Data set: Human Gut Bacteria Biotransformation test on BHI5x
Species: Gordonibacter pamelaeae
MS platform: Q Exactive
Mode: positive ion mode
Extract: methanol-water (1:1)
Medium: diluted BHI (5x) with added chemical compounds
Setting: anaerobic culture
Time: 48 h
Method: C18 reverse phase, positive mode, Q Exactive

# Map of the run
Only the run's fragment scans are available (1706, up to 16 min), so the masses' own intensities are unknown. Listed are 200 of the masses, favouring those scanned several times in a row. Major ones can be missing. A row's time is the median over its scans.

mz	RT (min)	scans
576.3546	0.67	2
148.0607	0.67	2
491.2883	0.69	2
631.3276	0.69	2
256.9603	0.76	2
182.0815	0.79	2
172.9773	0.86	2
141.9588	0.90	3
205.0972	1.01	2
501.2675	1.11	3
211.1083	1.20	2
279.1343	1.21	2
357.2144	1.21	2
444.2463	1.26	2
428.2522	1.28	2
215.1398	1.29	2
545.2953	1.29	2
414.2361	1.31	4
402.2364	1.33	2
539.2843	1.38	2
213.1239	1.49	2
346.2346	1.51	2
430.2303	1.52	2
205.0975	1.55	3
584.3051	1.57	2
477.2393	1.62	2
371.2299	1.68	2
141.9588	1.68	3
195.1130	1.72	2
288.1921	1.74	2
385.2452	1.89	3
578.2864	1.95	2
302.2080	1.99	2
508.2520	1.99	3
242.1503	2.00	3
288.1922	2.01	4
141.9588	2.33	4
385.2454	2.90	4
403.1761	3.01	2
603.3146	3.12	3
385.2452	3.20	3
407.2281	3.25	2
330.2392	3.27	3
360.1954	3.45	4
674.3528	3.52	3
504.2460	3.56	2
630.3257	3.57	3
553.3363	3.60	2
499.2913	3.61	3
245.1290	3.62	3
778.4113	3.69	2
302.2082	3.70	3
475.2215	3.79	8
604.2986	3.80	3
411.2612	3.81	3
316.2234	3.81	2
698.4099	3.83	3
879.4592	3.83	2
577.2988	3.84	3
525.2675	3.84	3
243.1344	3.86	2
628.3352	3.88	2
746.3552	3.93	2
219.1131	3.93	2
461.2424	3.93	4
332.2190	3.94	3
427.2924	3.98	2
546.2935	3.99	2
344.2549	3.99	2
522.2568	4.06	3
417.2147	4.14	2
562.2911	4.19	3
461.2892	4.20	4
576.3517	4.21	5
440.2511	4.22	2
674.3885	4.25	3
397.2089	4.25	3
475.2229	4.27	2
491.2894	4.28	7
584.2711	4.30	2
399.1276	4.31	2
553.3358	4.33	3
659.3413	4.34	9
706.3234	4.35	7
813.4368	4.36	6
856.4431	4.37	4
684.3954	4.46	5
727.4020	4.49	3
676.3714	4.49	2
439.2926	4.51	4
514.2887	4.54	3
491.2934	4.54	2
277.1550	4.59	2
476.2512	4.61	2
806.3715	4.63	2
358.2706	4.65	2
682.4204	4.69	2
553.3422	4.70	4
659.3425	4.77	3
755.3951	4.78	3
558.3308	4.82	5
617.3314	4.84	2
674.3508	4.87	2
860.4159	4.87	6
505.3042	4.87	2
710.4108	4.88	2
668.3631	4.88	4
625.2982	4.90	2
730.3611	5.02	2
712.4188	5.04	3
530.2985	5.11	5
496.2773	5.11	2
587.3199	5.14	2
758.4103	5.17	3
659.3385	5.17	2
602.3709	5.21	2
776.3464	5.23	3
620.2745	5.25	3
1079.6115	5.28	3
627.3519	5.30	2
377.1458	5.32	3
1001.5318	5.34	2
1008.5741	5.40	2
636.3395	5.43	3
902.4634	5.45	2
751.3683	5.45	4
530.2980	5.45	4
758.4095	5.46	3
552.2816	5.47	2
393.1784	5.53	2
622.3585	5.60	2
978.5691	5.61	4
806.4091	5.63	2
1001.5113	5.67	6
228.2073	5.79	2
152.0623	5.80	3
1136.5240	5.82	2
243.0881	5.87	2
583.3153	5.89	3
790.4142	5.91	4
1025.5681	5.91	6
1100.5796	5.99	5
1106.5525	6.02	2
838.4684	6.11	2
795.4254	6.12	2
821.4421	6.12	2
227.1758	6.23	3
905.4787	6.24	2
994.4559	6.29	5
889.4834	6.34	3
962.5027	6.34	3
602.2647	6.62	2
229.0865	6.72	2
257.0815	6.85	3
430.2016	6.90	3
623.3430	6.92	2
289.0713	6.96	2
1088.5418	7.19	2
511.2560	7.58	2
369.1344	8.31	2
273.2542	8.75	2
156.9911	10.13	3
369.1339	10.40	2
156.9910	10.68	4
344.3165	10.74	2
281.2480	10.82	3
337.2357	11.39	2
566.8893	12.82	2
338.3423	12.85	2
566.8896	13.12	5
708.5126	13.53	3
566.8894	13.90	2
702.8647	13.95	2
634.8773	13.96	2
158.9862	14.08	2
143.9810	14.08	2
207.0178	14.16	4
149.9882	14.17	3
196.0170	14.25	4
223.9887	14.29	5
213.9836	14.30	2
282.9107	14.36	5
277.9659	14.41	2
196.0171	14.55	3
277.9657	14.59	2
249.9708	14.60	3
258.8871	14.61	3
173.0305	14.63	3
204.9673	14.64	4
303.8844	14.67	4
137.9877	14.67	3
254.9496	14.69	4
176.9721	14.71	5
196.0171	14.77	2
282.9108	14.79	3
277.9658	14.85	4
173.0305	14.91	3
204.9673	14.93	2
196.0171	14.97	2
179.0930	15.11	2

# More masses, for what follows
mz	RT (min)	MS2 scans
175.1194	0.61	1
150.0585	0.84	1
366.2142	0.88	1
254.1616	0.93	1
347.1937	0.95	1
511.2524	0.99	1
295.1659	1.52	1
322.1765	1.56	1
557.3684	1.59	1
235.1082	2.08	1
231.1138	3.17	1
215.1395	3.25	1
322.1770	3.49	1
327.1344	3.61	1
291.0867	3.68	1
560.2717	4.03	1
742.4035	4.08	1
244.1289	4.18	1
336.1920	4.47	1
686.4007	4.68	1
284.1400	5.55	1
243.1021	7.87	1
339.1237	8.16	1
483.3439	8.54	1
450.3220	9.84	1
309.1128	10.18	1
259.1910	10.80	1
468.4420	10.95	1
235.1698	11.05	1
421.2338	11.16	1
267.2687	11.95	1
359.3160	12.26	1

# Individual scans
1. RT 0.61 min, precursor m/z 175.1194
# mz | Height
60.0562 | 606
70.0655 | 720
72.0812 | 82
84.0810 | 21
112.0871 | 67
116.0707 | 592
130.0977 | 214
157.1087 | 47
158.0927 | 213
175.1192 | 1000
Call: Neutral formula C6H14N4O2 ([M+H]+); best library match Arginine, SMILES N=C(N)NCCCC(N)C(=O)O. (Organic acids and derivatives / Carboxylic acids and derivatives).
Fragment ions:
70.0655: C4H8N+ (loss of C2H7N3O2)
72.0812: C4H10N+ (loss of C2H5N3O2)
112.0871: C5H10N3+ (loss of CH5NO2)
116.0707: C5H10NO2+ (piece *CCCC(N)C(=O)O)
130.0977: C5H12N3O+ (loss of CH3NO)
157.1087: C6H13N4O+ (loss of H2O)
158.0927: C6H12N3O2+ (loss of NH3)
175.1192: C6H15N4O2+ precursor

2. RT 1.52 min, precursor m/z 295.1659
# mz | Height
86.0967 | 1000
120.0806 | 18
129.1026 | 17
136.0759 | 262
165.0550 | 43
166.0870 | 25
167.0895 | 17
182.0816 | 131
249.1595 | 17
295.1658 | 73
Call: [M+H]+ of C15H22N2O4; a weak lead is H-Leu-Tyr-OH, CC(C)CC(N)C(=O)NC(Cc1ccc(O)cc1)C(=O)O or something close to it. Estimated probability 0.65.
Fragment ions:
86.0967: C5H12N+
136.0759: C8H10NO+ (loss of C7H13NO3)
165.0550: C9H9O3+ (loss of C6H14N2O)
182.0816: C9H12NO3+ (loss of C6H11NO)
295.1658: C15H23N2O4+ precursor

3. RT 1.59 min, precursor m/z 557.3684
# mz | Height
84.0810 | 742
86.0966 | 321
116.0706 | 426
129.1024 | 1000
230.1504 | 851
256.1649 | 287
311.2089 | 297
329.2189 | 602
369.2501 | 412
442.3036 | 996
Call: [M+H]+ of C26H48N6O7; a weak lead is CCC(C)C(NC(=O)C(NC(=O)C(CCCCN)NC(=O)C(N)C(C)O)C(C)C)C(=O)N1CCCC1C(=O)O or something close to it. Estimated probability 0.51.
Possible structures for C26H48N6O7 [M+H]+ (probability):
CCC(C)C(NC(=O)C(NC(=O)C(CCCCN)NC(=O)C(N)C(C)O)C(C)C)C(=O)N1CCCC1C(=O)O 0.14
not listed 0.86
Fragment ions:
84.0810: C5H10N+
86.0966: C5H12N+
116.0706: C5H10NO2+
129.1024: C6H13N2O+
230.1504: C10H20N3O3+
256.1649: C10H20N6O2+•
311.2089: C15H27N4O3+
329.2189: C15H29N4O4+
369.2501: C18H33N4O4+ (loss of C8H16N2O3)
442.3036: C21H40N5O5+ (loss of C5H9NO2)

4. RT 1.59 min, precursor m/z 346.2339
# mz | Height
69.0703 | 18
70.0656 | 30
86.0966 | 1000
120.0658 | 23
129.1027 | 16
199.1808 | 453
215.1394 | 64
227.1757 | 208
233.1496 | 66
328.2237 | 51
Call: [M+H]+ of C16H31N3O5; a weak lead is Leu-Leu-Thr, CC(C)CC(N)C(=O)NC(CC(C)C)C(=O)NC(C(=O)O)C(C)O or something close to it. Estimated probability 0.50. Class: Polypeptides.
Fragment ions:
86.0966: C5H12N+
199.1808: C11H23N2O+ (loss of C5H9NO4)
215.1394: C10H19N2O3+ (loss of C6H13NO2)
227.1757: C12H23N2O2+ (loss of C4H9NO3)
233.1496: C10H21N2O4+ (loss of C6H11NO)
328.2237: C16H30N3O4+ (loss of H2O)

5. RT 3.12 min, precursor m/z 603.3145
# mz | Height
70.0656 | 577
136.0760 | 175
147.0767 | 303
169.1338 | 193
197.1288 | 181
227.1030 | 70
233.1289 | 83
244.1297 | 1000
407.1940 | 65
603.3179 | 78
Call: [M+H]+ of C29H42N6O8; probably CC(C)C(N)C(=O)N1CCCC1C(=O)NC(Cc1ccc(O)cc1)C(=O)N1CCCC1C(=O)NC(CCC(N)=O)C(=O)O or a near isomer. Estimated probability 0.79. Class: Polypeptides.
Fragment ions:
70.0656: C4H8N+
136.0760: C8H10NO+
147.0767: C5H11N2O3+
169.1338: C9H17N2O+
197.1288: C10H17N2O2+
227.1030: C10H15N2O4+
233.1289: C13H17N2O2+
244.1297: C10H18N3O4+
407.1940: C19H27N4O6+ (loss of C10H16N2O2)
603.3179: C29H43N6O8+ precursor

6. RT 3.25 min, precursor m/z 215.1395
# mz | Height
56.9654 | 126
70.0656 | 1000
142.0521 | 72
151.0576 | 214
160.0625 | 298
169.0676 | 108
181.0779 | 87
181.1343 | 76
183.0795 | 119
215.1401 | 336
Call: [M+H]+ of C10H18N2O3; a weak lead is H-Pro-Val-OH, CC(C)C(NC(=O)C1CCCN1)C(=O)O or something close to it. Estimated probability 0.53. Class: Carboxylic acids and derivatives.
Fragment ions:
70.0656: C4H8N+ (loss of C6H11NO3)
215.1401: C10H19N2O3+ precursor

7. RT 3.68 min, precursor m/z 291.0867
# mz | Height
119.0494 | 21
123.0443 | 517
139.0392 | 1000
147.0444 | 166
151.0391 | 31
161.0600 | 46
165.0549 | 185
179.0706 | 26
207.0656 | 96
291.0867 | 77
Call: [M+H]+ of epicatechin (C15H14O6); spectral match. Oc1cc(O)c2c(c1)OC(c1ccc(O)c(O)c1)C(O)C2 Could also be 3`,4,4`,5,7-Pentahydroxyflavan (Oc1cc(O)c2c(c1)OC(c1ccc(O)c(O)c1)CC2O). Belongs to Phenylpropanoids and polyketides / Flavonoids.
Fragment ions:
119.0494: C8H7O+ (loss of C7H8O5)
123.0443: C7H7O2+ (loss of C8H8O4)
139.0392: C7H7O3+ (loss of C8H8O3)
147.0444: C9H7O2+ (loss of C6H8O4)
151.0391: C8H7O3+ (loss of C7H8O3)
161.0600: C10H9O2+ (loss of C5H6O4)
165.0549: C9H9O3+ (loss of C6H6O3)
179.0706: C10H11O3+ (loss of C5H4O3)
207.0656: C11H11O4+ (loss of C4H4O2)
291.0867: C15H15O6+ precursor

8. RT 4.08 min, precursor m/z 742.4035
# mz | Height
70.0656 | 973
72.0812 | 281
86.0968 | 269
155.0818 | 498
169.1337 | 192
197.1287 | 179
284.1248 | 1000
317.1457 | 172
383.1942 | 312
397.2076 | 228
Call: [M+H]+ of C33H55N7O12; a weak lead is CCC(C)C(NC(=O)C(CCC(=O)O)NC(=O)CNC(=O)C1CCCN1C(=O)C(N)C(C)C)C(=O)NC(C(=O)NC(CCC(=O)O)C(=O)O)C(C)C or something close to it. Estimated probability 0.51.
Possible structures for C33H55N7O12 [M+H]+ (probability):
CCC(C)C(NC(=O)C(CCC(=O)O)NC(=O)CNC(=O)C1CCCN1C(=O)C(N)C(C)C)C(=O)NC(C(=O)NC(CCC(=O)O)C(=O)O)C(C)C 0.43
CC(C)CC(NC(=O)C(CCC(=O)O)NC(=O)CNC(=O)C1CCCN1C(=O)C(N)C(C)C)C(=O)NC(C(=O)NC(CCC(=O)O)C(=O)O)C(C)C (in silico) 0.03
not listed 0.54
Fragment ions:
70.0656: C4H8N+
72.0812: C4H10N+
86.0968: C5H12N+
155.0818: C7H11N2O2+
169.1337: C9H17N2O+
197.1287: C10H17N2O2+
284.1248: C12H18N3O5+
383.1942: C17H27N4O6+
397.2076: C17H33O10+

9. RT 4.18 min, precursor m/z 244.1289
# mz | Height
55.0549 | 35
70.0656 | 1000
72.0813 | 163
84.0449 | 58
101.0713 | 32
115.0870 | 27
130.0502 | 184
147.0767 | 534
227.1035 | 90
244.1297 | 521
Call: [M+H]+ of C10H17N3O4; probably Pro-Gln, NC(=O)CCC(NC(=O)C1CCCN1)C(=O)O or a near isomer. Estimated probability 0.84. Class: Carboxylic acids and derivatives.
Fragment ions:
70.0656: C4H8N+ (loss of C6H10N2O4)
72.0813: C4H10N+ (loss of C6H8N2O4)
84.0449: C4H6NO+ (loss of C6H12N2O3)
130.0502: C5H8NO3+ (loss of C5H10N2O)
147.0767: C5H11N2O3+ (loss of C5H7NO)
227.1035: C10H15N2O4+ (loss of NH3)
244.1297: C10H18N3O4+ precursor

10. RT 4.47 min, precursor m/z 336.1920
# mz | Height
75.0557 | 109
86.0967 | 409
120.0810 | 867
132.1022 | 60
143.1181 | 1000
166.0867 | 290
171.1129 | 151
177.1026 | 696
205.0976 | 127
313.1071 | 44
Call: [M+H]+ of C17H25N3O4; a weak lead is Gly-Leu-Phe, CC(C)CC(NC(=O)CN)C(=O)NC(Cc1ccccc1)C(=O)O or something close to it. Estimated probability 0.52.
Possible structures for C17H25N3O4 [M+H]+ (probability):
Gly-Leu-Phe, CC(C)CC(NC(=O)CN)C(=O)NC(Cc1ccccc1)C(=O)O 0.29
Gly-Phe-Leu, CC(C)CC(NC(=O)C(Cc1ccccc1)NC(=O)CN)C(=O)O 0.05
Gly-Phe-Ile, CCC(C)C(NC(=O)C(Cc1ccccc1)NC(=O)CN)C(=O)O 0.05
Gly-Ile-Phe, CCC(C)C(NC(=O)CN)C(=O)NC(Cc1ccccc1)C(=O)O 0.05
not listed 0.56
Fragment ions:
75.0557: C2H7N2O+
86.0967: C5H12N+
120.0810: C8H10N+
132.1022: C6H14NO2+
143.1181: C7H15N2O+ (loss of C10H11NO3)
166.0867: C9H12NO2+ (loss of C8H14N2O2)
171.1129: C8H15N2O2+ (loss of C9H11NO2)
177.1026: C10H13N2O+ (loss of C7H13NO3)
205.0976: C11H13N2O2+ (loss of C6H13NO2)

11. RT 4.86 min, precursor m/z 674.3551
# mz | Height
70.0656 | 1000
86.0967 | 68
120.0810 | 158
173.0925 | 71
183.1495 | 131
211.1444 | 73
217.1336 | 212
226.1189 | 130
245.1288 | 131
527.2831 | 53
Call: [M+H]+ of C32H47N7O9; a weak lead is CC(C)C(NC(=O)C(CO)NC(=O)C(CCC(N)=O)NC(=O)C1CCCN1C(=O)C1CCCN1C(=O)C(N)Cc1ccccc1)C(=O)O or something close to it. Estimated probability 0.67. Class: Polypeptides.
Fragment ions:
70.0656: C4H8N+
86.0967: C5H12N+
120.0810: C8H10N+
173.0925: C7H13N2O3+
183.1495: C10H19N2O+
211.1444: C11H19N2O2+
217.1336: C13H17N2O+
226.1189: C10H16N3O3+
245.1288: C14H17N2O2+
527.2831: C23H39N6O8+ (loss of C9H9NO)

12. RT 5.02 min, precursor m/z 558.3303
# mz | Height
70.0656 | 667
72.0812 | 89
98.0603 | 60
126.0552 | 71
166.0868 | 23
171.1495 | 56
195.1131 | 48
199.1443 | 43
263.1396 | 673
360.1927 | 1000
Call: [M+H]+ of C29H43N5O6; probably CC(C)C(N)C(=O)NC(C(=O)N1CCCC1C(=O)N1CCCC1C(=O)NC(Cc1ccccc1)C(=O)O)C(C)C or a near isomer. Estimated probability 0.78. Class: Polypeptides.
Fragment ions:
70.0656: C4H8N+
72.0812: C4H10N+
98.0603: C5H8NO+
126.0552: C6H8NO2+
171.1495: C9H19N2O+
195.1131: C10H15N2O2+
199.1443: C10H19N2O2+
263.1396: C14H19N2O3+
360.1927: C19H26N3O4+ (loss of C10H18N2O2)

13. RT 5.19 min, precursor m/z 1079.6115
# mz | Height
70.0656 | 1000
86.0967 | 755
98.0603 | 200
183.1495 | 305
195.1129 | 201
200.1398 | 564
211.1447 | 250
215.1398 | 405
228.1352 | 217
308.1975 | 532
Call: [M+H]+ of C49H82N12O15; a weak lead is CCC(C)C(NC(=O)C(N)CC(N)=O)C(=O)N1CCCC1C(=O)N1CCCC1C(=O)NC(CC(C)C)C(=O)NC(C(=O)NC(CCC(N)=O)C(=O)NC(C(=O)N1CCCC1C(=O)NC(C(=O)O)C(C)C)C(C)O)C(C)O or something close to it. Estimated probability 0.52.
Possible structures for C49H82N12O15 [M+H]+ (probability):
CCC(C)C(NC(=O)C(N)CC(N)=O)C(=O)N1CCCC1C(=O)N1CCCC1C(=O)NC(CC(C)C)C(=O)NC(C(=O)NC(CCC(N)=O)C(=O)NC(C(=O)N1CCCC1C(=O)NC(C(=O)O)C(C)C)C(C)O)C(C)O 0.25
not listed 0.75
Fragment ions:
70.0656: C4H8N+
86.0967: C5H12N+
98.0603: C5H8NO+
183.1495: C10H19N2O+
195.1129: C10H15N2O2+
200.1398: C9H18N3O2+
211.1447: C11H19N2O2+
215.1398: C10H19N2O3+
228.1352: C10H18N3O3+
308.1975: C16H26N3O3+

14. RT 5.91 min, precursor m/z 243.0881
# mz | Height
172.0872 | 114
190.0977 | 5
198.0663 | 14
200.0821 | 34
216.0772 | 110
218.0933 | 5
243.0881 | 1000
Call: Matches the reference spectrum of lumichrome. Formula C12H10N4O2, ion [M+H]+, structure Cc1cc2nc3nc(O)nc(O)c3nc2cc1C. Class: Pteridines and derivatives.
Fragment ions:
172.0872: C10H10N3+ (loss of C2HNO2)
198.0663: C11H8N3O+ (loss of CH3NO)
200.0821: C11H10N3O+ (loss of HNCO)
216.0772: C11H10N3O2+ (loss of HCN)
243.0881: C12H11N4O2+ precursor

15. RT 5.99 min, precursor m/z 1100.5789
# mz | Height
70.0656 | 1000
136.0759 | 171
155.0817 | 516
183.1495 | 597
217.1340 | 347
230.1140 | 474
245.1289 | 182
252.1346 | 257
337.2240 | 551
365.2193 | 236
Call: [M+H]+ of C55H77N11O13; a weak lead is CCC(C)C(NC(=O)C1CCCN1C(=O)CNC(=O)C1CCCN1C(=O)C(Cc1ccccc1)NC(=O)C1CCCN1C(=O)C(Cc1ccc(O)cc1)NC(=O)C(N)C(C)C)C(=O)N1CCCC1C(=O)NC(CC(N)=O)C(=O)O or something close to it. Estimated probability 0.56. Class: Carboxylic acids and derivatives.
Fragment ions:
70.0656: C4H8N+
136.0759: C8H10NO+
155.0817: C7H11N2O2+
183.1495: C10H19N2O+
217.1340: C13H17N2O+
230.1140: C9H16N3O4+
245.1289: C14H17N2O2+
252.1346: C12H18N3O3+
337.2240: C17H29N4O3+

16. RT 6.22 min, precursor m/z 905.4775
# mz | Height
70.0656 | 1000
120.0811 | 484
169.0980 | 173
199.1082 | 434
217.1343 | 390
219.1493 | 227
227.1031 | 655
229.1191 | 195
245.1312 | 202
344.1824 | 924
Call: [M+H]+ of C46H64N8O11; probably CC(NC(=O)C(NC(=O)C(N)Cc1ccccc1)C(C)C)C(=O)N1CCCC1C(=O)NC(Cc1ccccc1)C(=O)N1CCCC1C(=O)NC(CCC(=O)O)C(=O)NC(C(=O)O)C(C)C or a near isomer. Estimated probability 0.74. Class: Carboxylic acids and derivatives.
Fragment ions:
70.0656: C4H8N+
120.0811: C8H10N+
169.0980: C8H13N2O2+
199.1082: C9H15N2O3+
217.1343: C13H17N2O+
219.1493: C13H19N2O+
227.1031: C10H15N2O4+
344.1824: C15H26N3O6+

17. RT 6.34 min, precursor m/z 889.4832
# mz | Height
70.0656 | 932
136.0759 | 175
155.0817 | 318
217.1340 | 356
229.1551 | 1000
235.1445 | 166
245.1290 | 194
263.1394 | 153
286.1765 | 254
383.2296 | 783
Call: [M+H]+ of C46H64N8O10; a weak lead is CCC(C)C(NC(=O)C1CCCN1C(=O)CNC(=O)C1CCCN1C(=O)C(Cc1ccccc1)NC(=O)C1CCCN1C(=O)C(Cc1ccc(O)cc1)NC(=O)C(N)C(C)C)C(=O)O or something close to it. Estimated probability 0.52. Class: Carboxylic acids and derivatives.
Possible structures for C46H64N8O10 [M+H]+ (probability):
CCC(C)C(NC(=O)C1CCCN1C(=O)CNC(=O)C1CCCN1C(=O)C(Cc1ccccc1)NC(=O)C1CCCN1C(=O)C(Cc1ccc(O)cc1)NC(=O)C(N)C(C)C)C(=O)O 0.23
CCC(C)C(NC(=O)C1CCCN1C(=O)CNC(=O)C1CCCN1C(=O)C(Cc1ccccc1)NC(=O)C1CCCN1C(=O)C(NC(=O)C(N)Cc1ccc(O)cc1)C(C)C)C(=O)O (in silico) 0.03
not listed 0.74
Fragment ions:
70.0656: C4H8N+
136.0759: C8H10NO+
155.0817: C7H11N2O2+
217.1340: C13H17N2O+
229.1551: C11H21N2O3+
235.1445: C13H19N2O2+
245.1290: C14H17N2O2+
263.1394: C14H19N2O3+
286.1765: C13H24N3O4+

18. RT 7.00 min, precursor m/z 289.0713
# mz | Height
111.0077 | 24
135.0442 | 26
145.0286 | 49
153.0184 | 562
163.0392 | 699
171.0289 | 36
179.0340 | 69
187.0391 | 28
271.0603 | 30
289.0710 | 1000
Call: [M+H]+ of C15H12O6; probably Eriodictyol, O=C1CC(c2ccc(O)c(O)c2)Oc2cc(O)cc(O)c21 or a near isomer. Estimated probability 0.89.
Possible structures for C15H12O6 [M+H]+ (probability):
Eriodictyol, O=C1CC(c2ccc(O)c(O)c2)Oc2cc(O)cc(O)c21 0.47
2',3,4,4',6'-pentahydroxychalcone, O=C(C=Cc1ccc(O)c(O)c1)c1c(O)cc(O)cc1O 0.22
not listed 0.31
Fragment ions:
145.0286: C9H5O2+ (loss of C6H8O4)
153.0184: C7H5O4+ (loss of C8H8O2)
163.0392: C9H7O3+ (loss of C6H6O3)
171.0289: C7H7O5+ (loss of C8H6O)
179.0340: C9H7O4+ (loss of C6H6O2)
187.0391: C11H7O3+ (loss of C4H6O3)
271.0603: C15H11O5+ (loss of H2O)
289.0710: C15H13O6+ precursor

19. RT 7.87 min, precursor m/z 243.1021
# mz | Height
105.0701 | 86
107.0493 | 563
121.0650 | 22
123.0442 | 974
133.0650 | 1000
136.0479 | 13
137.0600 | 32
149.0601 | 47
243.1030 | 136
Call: Level 2: Equol | C15H14O3 | [M+H]+ | Oc1ccc(C2COc3cc(O)ccc3C2)cc1. Class: Isoflavonoids.
Fragment ions:
105.0701: C8H9+ (loss of C7H6O3)
107.0493: C7H7O+ hydroxybenzyl
121.0650: C8H9O+ (loss of C7H6O2)
123.0442: C7H7O2+ (loss of C8H8O)
133.0650: C9H9O+ (loss of C6H6O2)
137.0600: C8H9O2+ (loss of C7H6O)
149.0601: C9H9O2+ (piece *C1COc2cc(O)ccc2C1)
243.1030: C15H15O3+ precursor

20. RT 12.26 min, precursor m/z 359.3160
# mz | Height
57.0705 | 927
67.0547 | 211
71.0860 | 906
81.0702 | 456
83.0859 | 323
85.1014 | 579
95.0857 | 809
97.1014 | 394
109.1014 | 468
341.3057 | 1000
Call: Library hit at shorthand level: MG 18:0 | C21H42O4 | [M+H]+.
Fragment ions:
57.0705: C4H9+
67.0547: C5H7+
71.0860: C5H11+
81.0702: C6H9+
83.0859: C6H11+
85.1014: C6H13+
95.0857: C7H11+
97.1014: C7H13+
109.1014: C8H13+
341.3057: C21H41O3+ (loss of H2O)

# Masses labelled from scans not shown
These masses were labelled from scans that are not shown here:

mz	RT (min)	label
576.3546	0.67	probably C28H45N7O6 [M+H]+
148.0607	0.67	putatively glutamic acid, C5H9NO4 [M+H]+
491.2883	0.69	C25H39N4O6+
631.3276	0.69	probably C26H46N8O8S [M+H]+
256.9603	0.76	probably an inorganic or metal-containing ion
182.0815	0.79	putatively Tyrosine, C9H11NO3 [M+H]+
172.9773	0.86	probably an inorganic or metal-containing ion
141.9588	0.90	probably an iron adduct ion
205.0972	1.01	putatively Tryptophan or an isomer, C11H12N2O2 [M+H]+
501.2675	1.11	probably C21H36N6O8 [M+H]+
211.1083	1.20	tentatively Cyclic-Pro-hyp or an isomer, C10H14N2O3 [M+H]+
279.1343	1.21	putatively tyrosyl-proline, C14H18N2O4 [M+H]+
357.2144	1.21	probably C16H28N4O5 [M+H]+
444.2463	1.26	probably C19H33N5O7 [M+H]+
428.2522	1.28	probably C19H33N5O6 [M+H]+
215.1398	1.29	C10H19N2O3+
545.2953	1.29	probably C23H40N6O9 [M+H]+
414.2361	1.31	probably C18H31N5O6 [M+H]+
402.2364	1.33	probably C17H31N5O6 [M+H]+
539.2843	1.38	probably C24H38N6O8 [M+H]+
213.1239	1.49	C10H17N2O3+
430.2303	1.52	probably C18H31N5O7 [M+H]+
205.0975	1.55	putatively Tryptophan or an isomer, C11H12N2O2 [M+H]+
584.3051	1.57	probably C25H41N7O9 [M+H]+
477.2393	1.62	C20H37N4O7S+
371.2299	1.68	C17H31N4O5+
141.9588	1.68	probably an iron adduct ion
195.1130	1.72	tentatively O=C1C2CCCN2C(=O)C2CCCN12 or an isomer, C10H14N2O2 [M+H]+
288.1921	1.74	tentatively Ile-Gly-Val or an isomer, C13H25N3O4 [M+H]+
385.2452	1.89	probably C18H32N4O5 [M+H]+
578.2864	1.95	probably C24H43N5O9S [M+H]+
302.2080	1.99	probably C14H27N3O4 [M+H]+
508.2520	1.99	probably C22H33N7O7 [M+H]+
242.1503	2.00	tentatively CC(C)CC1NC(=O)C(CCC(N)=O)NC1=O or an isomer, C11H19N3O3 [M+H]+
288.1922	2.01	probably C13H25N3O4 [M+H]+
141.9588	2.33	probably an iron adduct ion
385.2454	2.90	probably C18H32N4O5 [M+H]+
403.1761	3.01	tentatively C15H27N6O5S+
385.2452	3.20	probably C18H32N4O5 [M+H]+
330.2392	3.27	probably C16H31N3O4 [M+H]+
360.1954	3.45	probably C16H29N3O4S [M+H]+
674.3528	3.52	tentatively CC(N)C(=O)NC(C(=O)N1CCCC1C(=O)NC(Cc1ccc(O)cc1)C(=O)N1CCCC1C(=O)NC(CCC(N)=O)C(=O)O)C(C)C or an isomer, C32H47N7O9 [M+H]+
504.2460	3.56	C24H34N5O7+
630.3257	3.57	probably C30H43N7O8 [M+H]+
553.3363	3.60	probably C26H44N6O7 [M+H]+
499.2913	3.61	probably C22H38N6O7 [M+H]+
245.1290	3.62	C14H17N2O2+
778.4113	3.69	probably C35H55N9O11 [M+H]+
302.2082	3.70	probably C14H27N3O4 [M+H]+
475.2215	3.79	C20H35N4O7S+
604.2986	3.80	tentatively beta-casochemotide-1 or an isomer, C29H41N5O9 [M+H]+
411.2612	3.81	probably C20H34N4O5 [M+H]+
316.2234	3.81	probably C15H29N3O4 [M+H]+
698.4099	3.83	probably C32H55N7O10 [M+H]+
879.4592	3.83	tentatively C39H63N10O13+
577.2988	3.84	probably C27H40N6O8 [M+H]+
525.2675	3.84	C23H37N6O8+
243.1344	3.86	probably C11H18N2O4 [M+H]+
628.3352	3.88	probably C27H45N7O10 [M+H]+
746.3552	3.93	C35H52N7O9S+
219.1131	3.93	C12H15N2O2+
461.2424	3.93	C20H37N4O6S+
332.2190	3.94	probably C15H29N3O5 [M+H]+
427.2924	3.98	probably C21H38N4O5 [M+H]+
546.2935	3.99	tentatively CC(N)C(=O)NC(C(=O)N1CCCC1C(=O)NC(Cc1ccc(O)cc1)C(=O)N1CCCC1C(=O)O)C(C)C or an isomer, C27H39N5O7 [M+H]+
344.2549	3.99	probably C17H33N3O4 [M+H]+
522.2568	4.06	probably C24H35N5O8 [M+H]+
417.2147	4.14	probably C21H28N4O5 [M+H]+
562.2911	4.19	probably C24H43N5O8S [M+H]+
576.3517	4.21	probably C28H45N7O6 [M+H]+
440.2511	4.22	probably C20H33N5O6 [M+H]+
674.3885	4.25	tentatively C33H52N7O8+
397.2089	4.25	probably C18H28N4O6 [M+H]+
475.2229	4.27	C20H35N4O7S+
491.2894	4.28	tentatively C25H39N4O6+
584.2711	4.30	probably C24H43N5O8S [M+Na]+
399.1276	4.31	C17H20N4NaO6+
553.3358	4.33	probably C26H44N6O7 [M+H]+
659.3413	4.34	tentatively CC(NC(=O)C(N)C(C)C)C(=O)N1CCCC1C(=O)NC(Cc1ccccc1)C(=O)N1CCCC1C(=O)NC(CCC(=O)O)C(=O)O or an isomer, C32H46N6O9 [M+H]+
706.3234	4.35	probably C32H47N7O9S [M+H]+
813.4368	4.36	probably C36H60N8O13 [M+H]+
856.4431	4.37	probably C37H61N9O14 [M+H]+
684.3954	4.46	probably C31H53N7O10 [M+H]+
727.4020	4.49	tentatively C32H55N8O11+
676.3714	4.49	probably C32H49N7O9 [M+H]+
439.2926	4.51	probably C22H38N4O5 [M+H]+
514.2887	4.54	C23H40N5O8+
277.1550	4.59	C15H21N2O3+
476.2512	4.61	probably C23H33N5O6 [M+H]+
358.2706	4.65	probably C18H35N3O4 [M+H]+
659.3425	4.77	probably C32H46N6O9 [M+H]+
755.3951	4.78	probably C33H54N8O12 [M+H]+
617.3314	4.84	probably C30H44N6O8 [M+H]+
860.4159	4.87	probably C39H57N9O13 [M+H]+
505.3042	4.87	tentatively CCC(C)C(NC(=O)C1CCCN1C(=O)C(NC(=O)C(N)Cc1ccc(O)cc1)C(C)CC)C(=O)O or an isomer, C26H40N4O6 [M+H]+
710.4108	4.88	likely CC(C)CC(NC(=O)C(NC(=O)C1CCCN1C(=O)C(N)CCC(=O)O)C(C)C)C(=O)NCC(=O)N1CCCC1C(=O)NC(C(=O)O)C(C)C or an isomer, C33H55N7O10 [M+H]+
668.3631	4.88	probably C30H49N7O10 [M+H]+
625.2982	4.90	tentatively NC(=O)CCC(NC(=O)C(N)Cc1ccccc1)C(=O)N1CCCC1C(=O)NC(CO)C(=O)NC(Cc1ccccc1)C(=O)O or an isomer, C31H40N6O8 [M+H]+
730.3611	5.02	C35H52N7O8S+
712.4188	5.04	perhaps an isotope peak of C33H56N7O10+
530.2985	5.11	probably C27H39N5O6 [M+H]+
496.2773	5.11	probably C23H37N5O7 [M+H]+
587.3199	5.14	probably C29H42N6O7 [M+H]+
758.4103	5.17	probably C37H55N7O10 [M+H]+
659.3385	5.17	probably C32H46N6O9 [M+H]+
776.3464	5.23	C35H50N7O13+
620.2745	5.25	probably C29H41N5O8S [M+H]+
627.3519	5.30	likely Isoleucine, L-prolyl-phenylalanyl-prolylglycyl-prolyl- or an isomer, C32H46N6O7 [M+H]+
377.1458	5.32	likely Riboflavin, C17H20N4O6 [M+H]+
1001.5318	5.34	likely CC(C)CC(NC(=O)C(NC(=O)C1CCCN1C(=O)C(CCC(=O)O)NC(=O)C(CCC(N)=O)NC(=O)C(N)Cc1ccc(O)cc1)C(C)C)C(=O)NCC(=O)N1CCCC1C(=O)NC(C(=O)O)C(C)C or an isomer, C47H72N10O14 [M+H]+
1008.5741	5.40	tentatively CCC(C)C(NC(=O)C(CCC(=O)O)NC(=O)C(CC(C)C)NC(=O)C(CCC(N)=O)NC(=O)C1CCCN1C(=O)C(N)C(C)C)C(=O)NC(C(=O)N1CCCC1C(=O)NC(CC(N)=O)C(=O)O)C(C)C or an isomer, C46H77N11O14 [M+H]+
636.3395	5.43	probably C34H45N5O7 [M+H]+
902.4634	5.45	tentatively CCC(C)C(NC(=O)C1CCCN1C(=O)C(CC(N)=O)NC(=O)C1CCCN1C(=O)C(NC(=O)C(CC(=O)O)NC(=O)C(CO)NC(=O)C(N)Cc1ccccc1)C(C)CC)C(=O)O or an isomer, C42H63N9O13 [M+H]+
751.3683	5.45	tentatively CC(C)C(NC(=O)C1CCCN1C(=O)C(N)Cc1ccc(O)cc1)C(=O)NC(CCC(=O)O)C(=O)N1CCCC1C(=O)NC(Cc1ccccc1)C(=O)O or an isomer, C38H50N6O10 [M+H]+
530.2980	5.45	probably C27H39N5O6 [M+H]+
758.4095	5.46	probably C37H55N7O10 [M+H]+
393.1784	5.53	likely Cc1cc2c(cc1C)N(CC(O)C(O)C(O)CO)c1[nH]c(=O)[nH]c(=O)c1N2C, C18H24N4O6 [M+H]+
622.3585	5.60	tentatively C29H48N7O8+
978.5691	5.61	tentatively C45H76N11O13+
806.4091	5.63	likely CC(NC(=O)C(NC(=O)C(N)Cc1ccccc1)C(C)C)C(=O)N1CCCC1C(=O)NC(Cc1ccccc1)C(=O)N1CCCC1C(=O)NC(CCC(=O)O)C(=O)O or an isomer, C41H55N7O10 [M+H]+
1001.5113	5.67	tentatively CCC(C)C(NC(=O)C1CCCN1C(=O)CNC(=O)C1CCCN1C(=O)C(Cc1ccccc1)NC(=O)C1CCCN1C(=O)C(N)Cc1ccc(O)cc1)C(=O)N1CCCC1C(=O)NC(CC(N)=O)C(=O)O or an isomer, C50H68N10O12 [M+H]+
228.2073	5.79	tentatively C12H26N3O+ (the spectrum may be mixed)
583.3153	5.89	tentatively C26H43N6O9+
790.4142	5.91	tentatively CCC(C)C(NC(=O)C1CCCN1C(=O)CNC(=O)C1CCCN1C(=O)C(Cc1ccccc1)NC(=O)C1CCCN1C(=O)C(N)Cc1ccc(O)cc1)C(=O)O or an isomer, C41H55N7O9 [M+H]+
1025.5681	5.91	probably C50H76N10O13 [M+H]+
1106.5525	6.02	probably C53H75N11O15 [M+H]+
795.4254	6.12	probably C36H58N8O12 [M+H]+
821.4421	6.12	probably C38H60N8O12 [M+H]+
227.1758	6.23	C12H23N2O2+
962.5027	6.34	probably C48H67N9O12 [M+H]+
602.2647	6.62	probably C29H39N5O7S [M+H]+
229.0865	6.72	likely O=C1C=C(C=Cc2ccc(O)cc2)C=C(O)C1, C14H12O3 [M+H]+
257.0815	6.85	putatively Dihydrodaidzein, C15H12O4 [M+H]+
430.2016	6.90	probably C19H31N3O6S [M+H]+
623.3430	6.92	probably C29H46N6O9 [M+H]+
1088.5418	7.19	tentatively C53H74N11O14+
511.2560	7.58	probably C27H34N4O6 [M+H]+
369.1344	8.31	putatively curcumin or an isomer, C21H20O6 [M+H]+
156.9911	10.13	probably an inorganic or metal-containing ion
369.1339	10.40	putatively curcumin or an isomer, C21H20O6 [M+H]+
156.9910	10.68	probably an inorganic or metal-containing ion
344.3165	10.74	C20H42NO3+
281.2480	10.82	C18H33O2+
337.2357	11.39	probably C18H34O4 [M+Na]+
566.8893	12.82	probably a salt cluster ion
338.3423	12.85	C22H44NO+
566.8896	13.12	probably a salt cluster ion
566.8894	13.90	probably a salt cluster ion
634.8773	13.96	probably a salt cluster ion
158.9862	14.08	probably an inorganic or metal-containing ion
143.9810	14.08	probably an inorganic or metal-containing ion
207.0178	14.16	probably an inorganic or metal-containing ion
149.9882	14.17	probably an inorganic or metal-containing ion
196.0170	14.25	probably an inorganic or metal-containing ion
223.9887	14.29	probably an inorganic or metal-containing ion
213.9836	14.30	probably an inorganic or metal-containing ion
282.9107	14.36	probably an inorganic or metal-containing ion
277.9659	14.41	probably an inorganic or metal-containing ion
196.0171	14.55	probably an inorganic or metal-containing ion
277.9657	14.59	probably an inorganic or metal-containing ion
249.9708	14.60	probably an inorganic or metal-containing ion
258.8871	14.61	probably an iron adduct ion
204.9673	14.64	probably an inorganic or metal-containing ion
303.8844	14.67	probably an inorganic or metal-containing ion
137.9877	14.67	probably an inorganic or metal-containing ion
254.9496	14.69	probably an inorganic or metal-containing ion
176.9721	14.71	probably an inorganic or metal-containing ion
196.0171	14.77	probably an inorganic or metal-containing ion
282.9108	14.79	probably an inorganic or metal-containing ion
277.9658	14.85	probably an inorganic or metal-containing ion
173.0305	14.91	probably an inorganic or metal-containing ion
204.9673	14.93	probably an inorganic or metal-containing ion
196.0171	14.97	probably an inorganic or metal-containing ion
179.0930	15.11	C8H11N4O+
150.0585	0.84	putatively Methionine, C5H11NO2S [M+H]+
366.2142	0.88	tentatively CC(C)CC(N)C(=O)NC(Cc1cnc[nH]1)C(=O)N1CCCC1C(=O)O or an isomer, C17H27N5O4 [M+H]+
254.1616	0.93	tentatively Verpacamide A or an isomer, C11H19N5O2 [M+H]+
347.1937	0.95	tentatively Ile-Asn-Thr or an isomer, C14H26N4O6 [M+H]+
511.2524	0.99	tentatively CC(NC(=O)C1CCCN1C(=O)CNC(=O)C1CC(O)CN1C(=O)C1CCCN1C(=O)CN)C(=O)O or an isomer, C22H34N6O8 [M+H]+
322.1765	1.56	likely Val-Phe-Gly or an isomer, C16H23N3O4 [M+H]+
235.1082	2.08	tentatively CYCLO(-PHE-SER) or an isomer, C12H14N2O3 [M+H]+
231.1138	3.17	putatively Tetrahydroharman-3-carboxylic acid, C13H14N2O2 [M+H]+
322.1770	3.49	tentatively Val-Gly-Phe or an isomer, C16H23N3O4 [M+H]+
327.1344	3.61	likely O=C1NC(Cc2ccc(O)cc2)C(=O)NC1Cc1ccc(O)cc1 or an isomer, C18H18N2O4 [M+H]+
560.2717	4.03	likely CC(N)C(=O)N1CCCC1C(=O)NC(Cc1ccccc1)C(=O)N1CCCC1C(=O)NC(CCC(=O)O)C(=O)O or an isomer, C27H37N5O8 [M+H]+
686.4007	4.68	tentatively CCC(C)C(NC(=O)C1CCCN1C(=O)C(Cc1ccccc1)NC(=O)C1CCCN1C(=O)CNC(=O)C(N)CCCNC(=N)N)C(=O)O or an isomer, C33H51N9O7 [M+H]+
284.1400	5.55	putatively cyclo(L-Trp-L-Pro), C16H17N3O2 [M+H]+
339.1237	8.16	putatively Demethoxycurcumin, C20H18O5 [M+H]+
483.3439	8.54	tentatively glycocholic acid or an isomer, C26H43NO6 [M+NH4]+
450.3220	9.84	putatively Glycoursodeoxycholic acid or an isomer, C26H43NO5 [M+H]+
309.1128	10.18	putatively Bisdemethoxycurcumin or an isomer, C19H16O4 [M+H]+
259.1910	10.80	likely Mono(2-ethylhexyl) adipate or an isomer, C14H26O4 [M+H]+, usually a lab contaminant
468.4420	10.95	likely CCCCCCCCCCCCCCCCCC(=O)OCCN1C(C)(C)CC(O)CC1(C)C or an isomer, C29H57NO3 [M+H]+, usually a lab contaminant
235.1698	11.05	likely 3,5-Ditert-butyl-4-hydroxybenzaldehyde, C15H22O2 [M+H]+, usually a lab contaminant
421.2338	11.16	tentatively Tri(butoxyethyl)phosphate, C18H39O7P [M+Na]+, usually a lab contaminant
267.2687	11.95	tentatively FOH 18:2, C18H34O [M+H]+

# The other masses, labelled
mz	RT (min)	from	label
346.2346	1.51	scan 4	tentatively Leu-Leu-Thr or an isomer, C16H31N3O5 [M+H]+
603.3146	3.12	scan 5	likely CC(C)C(N)C(=O)N1CCCC1C(=O)NC(Cc1ccc(O)cc1)C(=O)N1CCCC1C(=O)NC(CCC(N)=O)C(=O)O or an isomer, C29H42N6O8 [M+H]+
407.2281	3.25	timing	probably [M+Na]+ of the molecule that gives 385.2452 (C18H32N4O5)
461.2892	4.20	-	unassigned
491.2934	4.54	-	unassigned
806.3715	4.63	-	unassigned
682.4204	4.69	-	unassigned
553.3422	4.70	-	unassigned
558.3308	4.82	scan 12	likely CC(C)C(N)C(=O)NC(C(=O)N1CCCC1C(=O)N1CCCC1C(=O)NC(Cc1ccccc1)C(=O)O)C(C)C or an isomer, C29H43N5O6 [M+H]+
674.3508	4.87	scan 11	tentatively CC(C)C(NC(=O)C(CO)NC(=O)C(CCC(N)=O)NC(=O)C1CCCN1C(=O)C1CCCN1C(=O)C(N)Cc1ccccc1)C(=O)O or an isomer, C32H47N7O9 [M+H]+
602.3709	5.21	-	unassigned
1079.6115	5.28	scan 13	tentatively CCC(C)C(NC(=O)C(N)CC(N)=O)C(=O)N1CCCC1C(=O)N1CCCC1C(=O)NC(CC(C)C)C(=O)NC(C(=O)NC(CCC(N)=O)C(=O)NC(C(=O)N1CCCC1C(=O)NC(C(=O)O)C(C)C)C(C)O)C(C)O or an isomer, C49H82N12O15 [M+H]+
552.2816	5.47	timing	probably [M+Na]+ of the molecule that gives 530.2980 (C27H39N5O6)
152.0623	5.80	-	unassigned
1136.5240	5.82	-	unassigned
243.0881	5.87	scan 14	putatively lumichrome, C12H10N4O2 [M+H]+
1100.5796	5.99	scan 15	tentatively CCC(C)C(NC(=O)C1CCCN1C(=O)CNC(=O)C1CCCN1C(=O)C(Cc1ccccc1)NC(=O)C1CCCN1C(=O)C(Cc1ccc(O)cc1)NC(=O)C(N)C(C)C)C(=O)N1CCCC1C(=O)NC(CC(N)=O)C(=O)O or an isomer, C55H77N11O13 [M+H]+
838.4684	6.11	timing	probably [M+NH4]+ of the molecule that gives 821.4421 (C38H60N8O12)
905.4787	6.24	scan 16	likely CC(NC(=O)C(NC(=O)C(N)Cc1ccccc1)C(C)C)C(=O)N1CCCC1C(=O)NC(Cc1ccccc1)C(=O)N1CCCC1C(=O)NC(CCC(=O)O)C(=O)NC(C(=O)O)C(C)C or an isomer, C46H64N8O11 [M+H]+
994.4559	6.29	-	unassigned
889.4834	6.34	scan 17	tentatively CCC(C)C(NC(=O)C1CCCN1C(=O)CNC(=O)C1CCCN1C(=O)C(Cc1ccccc1)NC(=O)C1CCCN1C(=O)C(Cc1ccc(O)cc1)NC(=O)C(N)C(C)C)C(=O)O or an isomer, C46H64N8O10 [M+H]+
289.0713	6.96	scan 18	likely Eriodictyol or an isomer, C15H12O6 [M+H]+
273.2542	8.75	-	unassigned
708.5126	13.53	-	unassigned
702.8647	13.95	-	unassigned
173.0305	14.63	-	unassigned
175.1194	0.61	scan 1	putatively Arginine, C6H14N4O2 [M+H]+
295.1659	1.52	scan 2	tentatively H-Leu-Tyr-OH or an isomer, C15H22N2O4 [M+H]+
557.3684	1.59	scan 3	tentatively CCC(C)C(NC(=O)C(NC(=O)C(CCCCN)NC(=O)C(N)C(C)O)C(C)C)C(=O)N1CCCC1C(=O)O or an isomer, C26H48N6O7 [M+H]+
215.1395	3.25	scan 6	tentatively H-Pro-Val-OH or an isomer, C10H18N2O3 [M+H]+
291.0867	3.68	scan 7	putatively epicatechin or an isomer, C15H14O6 [M+H]+
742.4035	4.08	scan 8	tentatively CCC(C)C(NC(=O)C(CCC(=O)O)NC(=O)CNC(=O)C1CCCN1C(=O)C(N)C(C)C)C(=O)NC(C(=O)NC(CCC(=O)O)C(=O)O)C(C)C or an isomer, C33H55N7O12 [M+H]+
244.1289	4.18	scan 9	likely Pro-Gln or an isomer, C10H17N3O4 [M+H]+
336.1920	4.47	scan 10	tentatively Gly-Leu-Phe or an isomer, C17H25N3O4 [M+H]+
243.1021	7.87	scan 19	putatively Equol, C15H14O3 [M+H]+
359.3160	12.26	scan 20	putatively MG 18:0, C21H42O4 [M+H]+

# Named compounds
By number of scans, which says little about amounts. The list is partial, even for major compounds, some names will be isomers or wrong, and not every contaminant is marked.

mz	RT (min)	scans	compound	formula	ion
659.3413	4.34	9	tentatively CC(NC(=O)C(N)C(C)C)C(=O)N1CCCC1C(=O)NC(Cc1ccccc1)C(=O)N1CCCC1C(=O)NC(CCC(=O)O)C(=O)O or an isomer	C32H46N6O9	[M+H]+
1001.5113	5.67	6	tentatively CCC(C)C(NC(=O)C1CCCN1C(=O)CNC(=O)C1CCCN1C(=O)C(Cc1ccccc1)NC(=O)C1CCCN1C(=O)C(N)Cc1ccc(O)cc1)C(=O)N1CCCC1C(=O)NC(CC(N)=O)C(=O)O or an isomer	C50H68N10O12	[M+H]+
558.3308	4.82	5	likely CC(C)C(N)C(=O)NC(C(=O)N1CCCC1C(=O)N1CCCC1C(=O)NC(Cc1ccccc1)C(=O)O)C(C)C or an isomer	C29H43N5O6	[M+H]+
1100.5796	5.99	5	tentatively CCC(C)C(NC(=O)C1CCCN1C(=O)CNC(=O)C1CCCN1C(=O)C(Cc1ccccc1)NC(=O)C1CCCN1C(=O)C(Cc1ccc(O)cc1)NC(=O)C(N)C(C)C)C(=O)N1CCCC1C(=O)NC(CC(N)=O)C(=O)O or an isomer	C55H77N11O13	[M+H]+
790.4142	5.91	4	tentatively CCC(C)C(NC(=O)C1CCCN1C(=O)CNC(=O)C1CCCN1C(=O)C(Cc1ccccc1)NC(=O)C1CCCN1C(=O)C(N)Cc1ccc(O)cc1)C(=O)O or an isomer	C41H55N7O9	[M+H]+
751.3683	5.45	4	tentatively CC(C)C(NC(=O)C1CCCN1C(=O)C(N)Cc1ccc(O)cc1)C(=O)NC(CCC(=O)O)C(=O)N1CCCC1C(=O)NC(Cc1ccccc1)C(=O)O or an isomer	C38H50N6O10	[M+H]+
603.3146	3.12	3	likely CC(C)C(N)C(=O)N1CCCC1C(=O)NC(Cc1ccc(O)cc1)C(=O)N1CCCC1C(=O)NC(CCC(N)=O)C(=O)O or an isomer	C29H42N6O8	[M+H]+
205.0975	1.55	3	putatively Tryptophan or an isomer	C11H12N2O2	[M+H]+
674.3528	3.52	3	tentatively CC(N)C(=O)NC(C(=O)N1CCCC1C(=O)NC(Cc1ccc(O)cc1)C(=O)N1CCCC1C(=O)NC(CCC(N)=O)C(=O)O)C(C)C or an isomer	C32H47N7O9	[M+H]+
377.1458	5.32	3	likely Riboflavin	C17H20N4O6	[M+H]+
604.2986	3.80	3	tentatively beta-casochemotide-1 or an isomer	C29H41N5O9	[M+H]+
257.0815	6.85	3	putatively Dihydrodaidzein	C15H12O4	[M+H]+
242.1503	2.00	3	tentatively CC(C)CC1NC(=O)C(CCC(N)=O)NC1=O or an isomer	C11H19N3O3	[M+H]+
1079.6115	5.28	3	tentatively CCC(C)C(NC(=O)C(N)CC(N)=O)C(=O)N1CCCC1C(=O)N1CCCC1C(=O)NC(CC(C)C)C(=O)NC(C(=O)NC(CCC(N)=O)C(=O)NC(C(=O)N1CCCC1C(=O)NC(C(=O)O)C(C)C)C(C)O)C(C)O or an isomer	C49H82N12O15	[M+H]+
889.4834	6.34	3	tentatively CCC(C)C(NC(=O)C1CCCN1C(=O)CNC(=O)C1CCCN1C(=O)C(Cc1ccccc1)NC(=O)C1CCCN1C(=O)C(Cc1ccc(O)cc1)NC(=O)C(N)C(C)C)C(=O)O or an isomer	C46H64N8O10	[M+H]+
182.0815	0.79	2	putatively Tyrosine	C9H11NO3	[M+H]+
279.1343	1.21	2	putatively tyrosyl-proline	C14H18N2O4	[M+H]+
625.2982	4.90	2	tentatively NC(=O)CCC(NC(=O)C(N)Cc1ccccc1)C(=O)N1CCCC1C(=O)NC(CO)C(=O)NC(Cc1ccccc1)C(=O)O or an isomer	C31H40N6O8	[M+H]+
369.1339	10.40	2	putatively curcumin or an isomer	C21H20O6	[M+H]+
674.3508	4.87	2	tentatively CC(C)C(NC(=O)C(CO)NC(=O)C(CCC(N)=O)NC(=O)C1CCCN1C(=O)C1CCCN1C(=O)C(N)Cc1ccccc1)C(=O)O or an isomer	C32H47N7O9	[M+H]+
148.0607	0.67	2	putatively glutamic acid	C5H9NO4	[M+H]+
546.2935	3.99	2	tentatively CC(N)C(=O)NC(C(=O)N1CCCC1C(=O)NC(Cc1ccc(O)cc1)C(=O)N1CCCC1C(=O)O)C(C)C or an isomer	C27H39N5O7	[M+H]+
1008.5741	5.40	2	tentatively CCC(C)C(NC(=O)C(CCC(=O)O)NC(=O)C(CC(C)C)NC(=O)C(CCC(N)=O)NC(=O)C1CCCN1C(=O)C(N)C(C)C)C(=O)NC(C(=O)N1CCCC1C(=O)NC(CC(N)=O)C(=O)O)C(C)C or an isomer	C46H77N11O14	[M+H]+
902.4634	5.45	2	tentatively CCC(C)C(NC(=O)C1CCCN1C(=O)C(CC(N)=O)NC(=O)C1CCCN1C(=O)C(NC(=O)C(CC(=O)O)NC(=O)C(CO)NC(=O)C(N)Cc1ccccc1)C(C)CC)C(=O)O or an isomer	C42H63N9O13	[M+H]+
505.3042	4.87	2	tentatively CCC(C)C(NC(=O)C1CCCN1C(=O)C(NC(=O)C(N)Cc1ccc(O)cc1)C(C)CC)C(=O)O or an isomer	C26H40N4O6	[M+H]+
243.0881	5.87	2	putatively lumichrome	C12H10N4O2	[M+H]+
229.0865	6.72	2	likely O=C1C=C(C=Cc2ccc(O)cc2)C=C(O)C1	C14H12O3	[M+H]+
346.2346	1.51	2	tentatively Leu-Leu-Thr or an isomer	C16H31N3O5	[M+H]+
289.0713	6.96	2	likely Eriodictyol or an isomer	C15H12O6	[M+H]+
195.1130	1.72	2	tentatively O=C1C2CCCN2C(=O)C2CCCN12 or an isomer	C10H14N2O2	[M+H]+
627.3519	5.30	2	likely Isoleucine, L-prolyl-phenylalanyl-prolylglycyl-prolyl- or an isomer	C32H46N6O7	[M+H]+
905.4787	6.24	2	likely CC(NC(=O)C(NC(=O)C(N)Cc1ccccc1)C(C)C)C(=O)N1CCCC1C(=O)NC(Cc1ccccc1)C(=O)N1CCCC1C(=O)NC(CCC(=O)O)C(=O)NC(C(=O)O)C(C)C or an isomer	C46H64N8O11	[M+H]+
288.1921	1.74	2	tentatively Ile-Gly-Val or an isomer	C13H25N3O4	[M+H]+
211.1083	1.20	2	tentatively Cyclic-Pro-hyp or an isomer	C10H14N2O3	[M+H]+
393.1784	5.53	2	likely Cc1cc2c(cc1C)N(CC(O)C(O)C(O)CO)c1[nH]c(=O)[nH]c(=O)c1N2C	C18H24N4O6	[M+H]+
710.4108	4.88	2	likely CC(C)CC(NC(=O)C(NC(=O)C1CCCN1C(=O)C(N)CCC(=O)O)C(C)C)C(=O)NCC(=O)N1CCCC1C(=O)NC(C(=O)O)C(C)C or an isomer	C33H55N7O10	[M+H]+
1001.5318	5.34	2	likely CC(C)CC(NC(=O)C(NC(=O)C1CCCN1C(=O)C(CCC(=O)O)NC(=O)C(CCC(N)=O)NC(=O)C(N)Cc1ccc(O)cc1)C(C)C)C(=O)NCC(=O)N1CCCC1C(=O)NC(C(=O)O)C(C)C or an isomer	C47H72N10O14	[M+H]+
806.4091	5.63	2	likely CC(NC(=O)C(NC(=O)C(N)Cc1ccccc1)C(C)C)C(=O)N1CCCC1C(=O)NC(Cc1ccccc1)C(=O)N1CCCC1C(=O)NC(CCC(=O)O)C(=O)O or an isomer	C41H55N7O10	[M+H]+
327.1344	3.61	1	likely O=C1NC(Cc2ccc(O)cc2)C(=O)NC1Cc1ccc(O)cc1 or an isomer	C18H18N2O4	[M+H]+
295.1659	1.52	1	tentatively H-Leu-Tyr-OH or an isomer	C15H22N2O4	[M+H]+
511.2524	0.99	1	tentatively CC(NC(=O)C1CCCN1C(=O)CNC(=O)C1CC(O)CN1C(=O)C1CCCN1C(=O)CN)C(=O)O or an isomer	C22H34N6O8	[M+H]+
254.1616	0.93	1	tentatively Verpacamide A or an isomer	C11H19N5O2	[M+H]+
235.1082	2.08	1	tentatively CYCLO(-PHE-SER) or an isomer	C12H14N2O3	[M+H]+
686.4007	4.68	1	tentatively CCC(C)C(NC(=O)C1CCCN1C(=O)C(Cc1ccccc1)NC(=O)C1CCCN1C(=O)CNC(=O)C(N)CCCNC(=N)N)C(=O)O or an isomer	C33H51N9O7	[M+H]+
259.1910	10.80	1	likely Mono(2-ethylhexyl) adipate or an isomer, usually a lab contaminant	C14H26O4	[M+H]+
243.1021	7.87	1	putatively Equol	C15H14O3	[M+H]+
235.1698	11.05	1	likely 3,5-Ditert-butyl-4-hydroxybenzaldehyde, usually a lab contaminant	C15H22O2	[M+H]+
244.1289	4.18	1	likely Pro-Gln or an isomer	C10H17N3O4	[M+H]+
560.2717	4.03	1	likely CC(N)C(=O)N1CCCC1C(=O)NC(Cc1ccccc1)C(=O)N1CCCC1C(=O)NC(CCC(=O)O)C(=O)O or an isomer	C27H37N5O8	[M+H]+
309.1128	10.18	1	putatively Bisdemethoxycurcumin or an isomer	C19H16O4	[M+H]+
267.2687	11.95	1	tentatively FOH 18:2	C18H34O	[M+H]+
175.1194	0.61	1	putatively Arginine	C6H14N4O2	[M+H]+
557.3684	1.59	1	tentatively CCC(C)C(NC(=O)C(NC(=O)C(CCCCN)NC(=O)C(N)C(C)O)C(C)C)C(=O)N1CCCC1C(=O)O or an isomer	C26H48N6O7	[M+H]+
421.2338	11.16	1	tentatively Tri(butoxyethyl)phosphate, usually a lab contaminant	C18H39O7P	[M+Na]+
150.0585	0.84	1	putatively Methionine	C5H11NO2S	[M+H]+
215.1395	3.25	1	tentatively H-Pro-Val-OH or an isomer	C10H18N2O3	[M+H]+
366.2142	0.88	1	tentatively CC(C)CC(N)C(=O)NC(Cc1cnc[nH]1)C(=O)N1CCCC1C(=O)O or an isomer	C17H27N5O4	[M+H]+
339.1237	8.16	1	putatively Demethoxycurcumin	C20H18O5	[M+H]+
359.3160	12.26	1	putatively MG 18:0	C21H42O4	[M+H]+
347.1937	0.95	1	tentatively Ile-Asn-Thr or an isomer	C14H26N4O6	[M+H]+
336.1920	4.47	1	tentatively Gly-Leu-Phe or an isomer	C17H25N3O4	[M+H]+
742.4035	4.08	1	tentatively CCC(C)C(NC(=O)C(CCC(=O)O)NC(=O)CNC(=O)C1CCCN1C(=O)C(N)C(C)C)C(=O)NC(C(=O)NC(CCC(=O)O)C(=O)O)C(C)C or an isomer	C33H55N7O12	[M+H]+
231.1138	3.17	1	putatively Tetrahydroharman-3-carboxylic acid	C13H14N2O2	[M+H]+
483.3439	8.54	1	tentatively glycocholic acid or an isomer	C26H43NO6	[M+NH4]+
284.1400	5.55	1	putatively cyclo(L-Trp-L-Pro)	C16H17N3O2	[M+H]+
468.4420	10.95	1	likely CCCCCCCCCCCCCCCCCC(=O)OCCN1C(C)(C)CC(O)CC1(C)C or an isomer, usually a lab contaminant	C29H57NO3	[M+H]+
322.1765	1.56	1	likely Val-Phe-Gly or an isomer	C16H23N3O4	[M+H]+
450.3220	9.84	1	putatively Glycoursodeoxycholic acid or an isomer	C26H43NO5	[M+H]+
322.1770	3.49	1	tentatively Val-Gly-Phe or an isomer	C16H23N3O4	[M+H]+
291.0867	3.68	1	putatively epicatechin or an isomer	C15H14O6	[M+H]+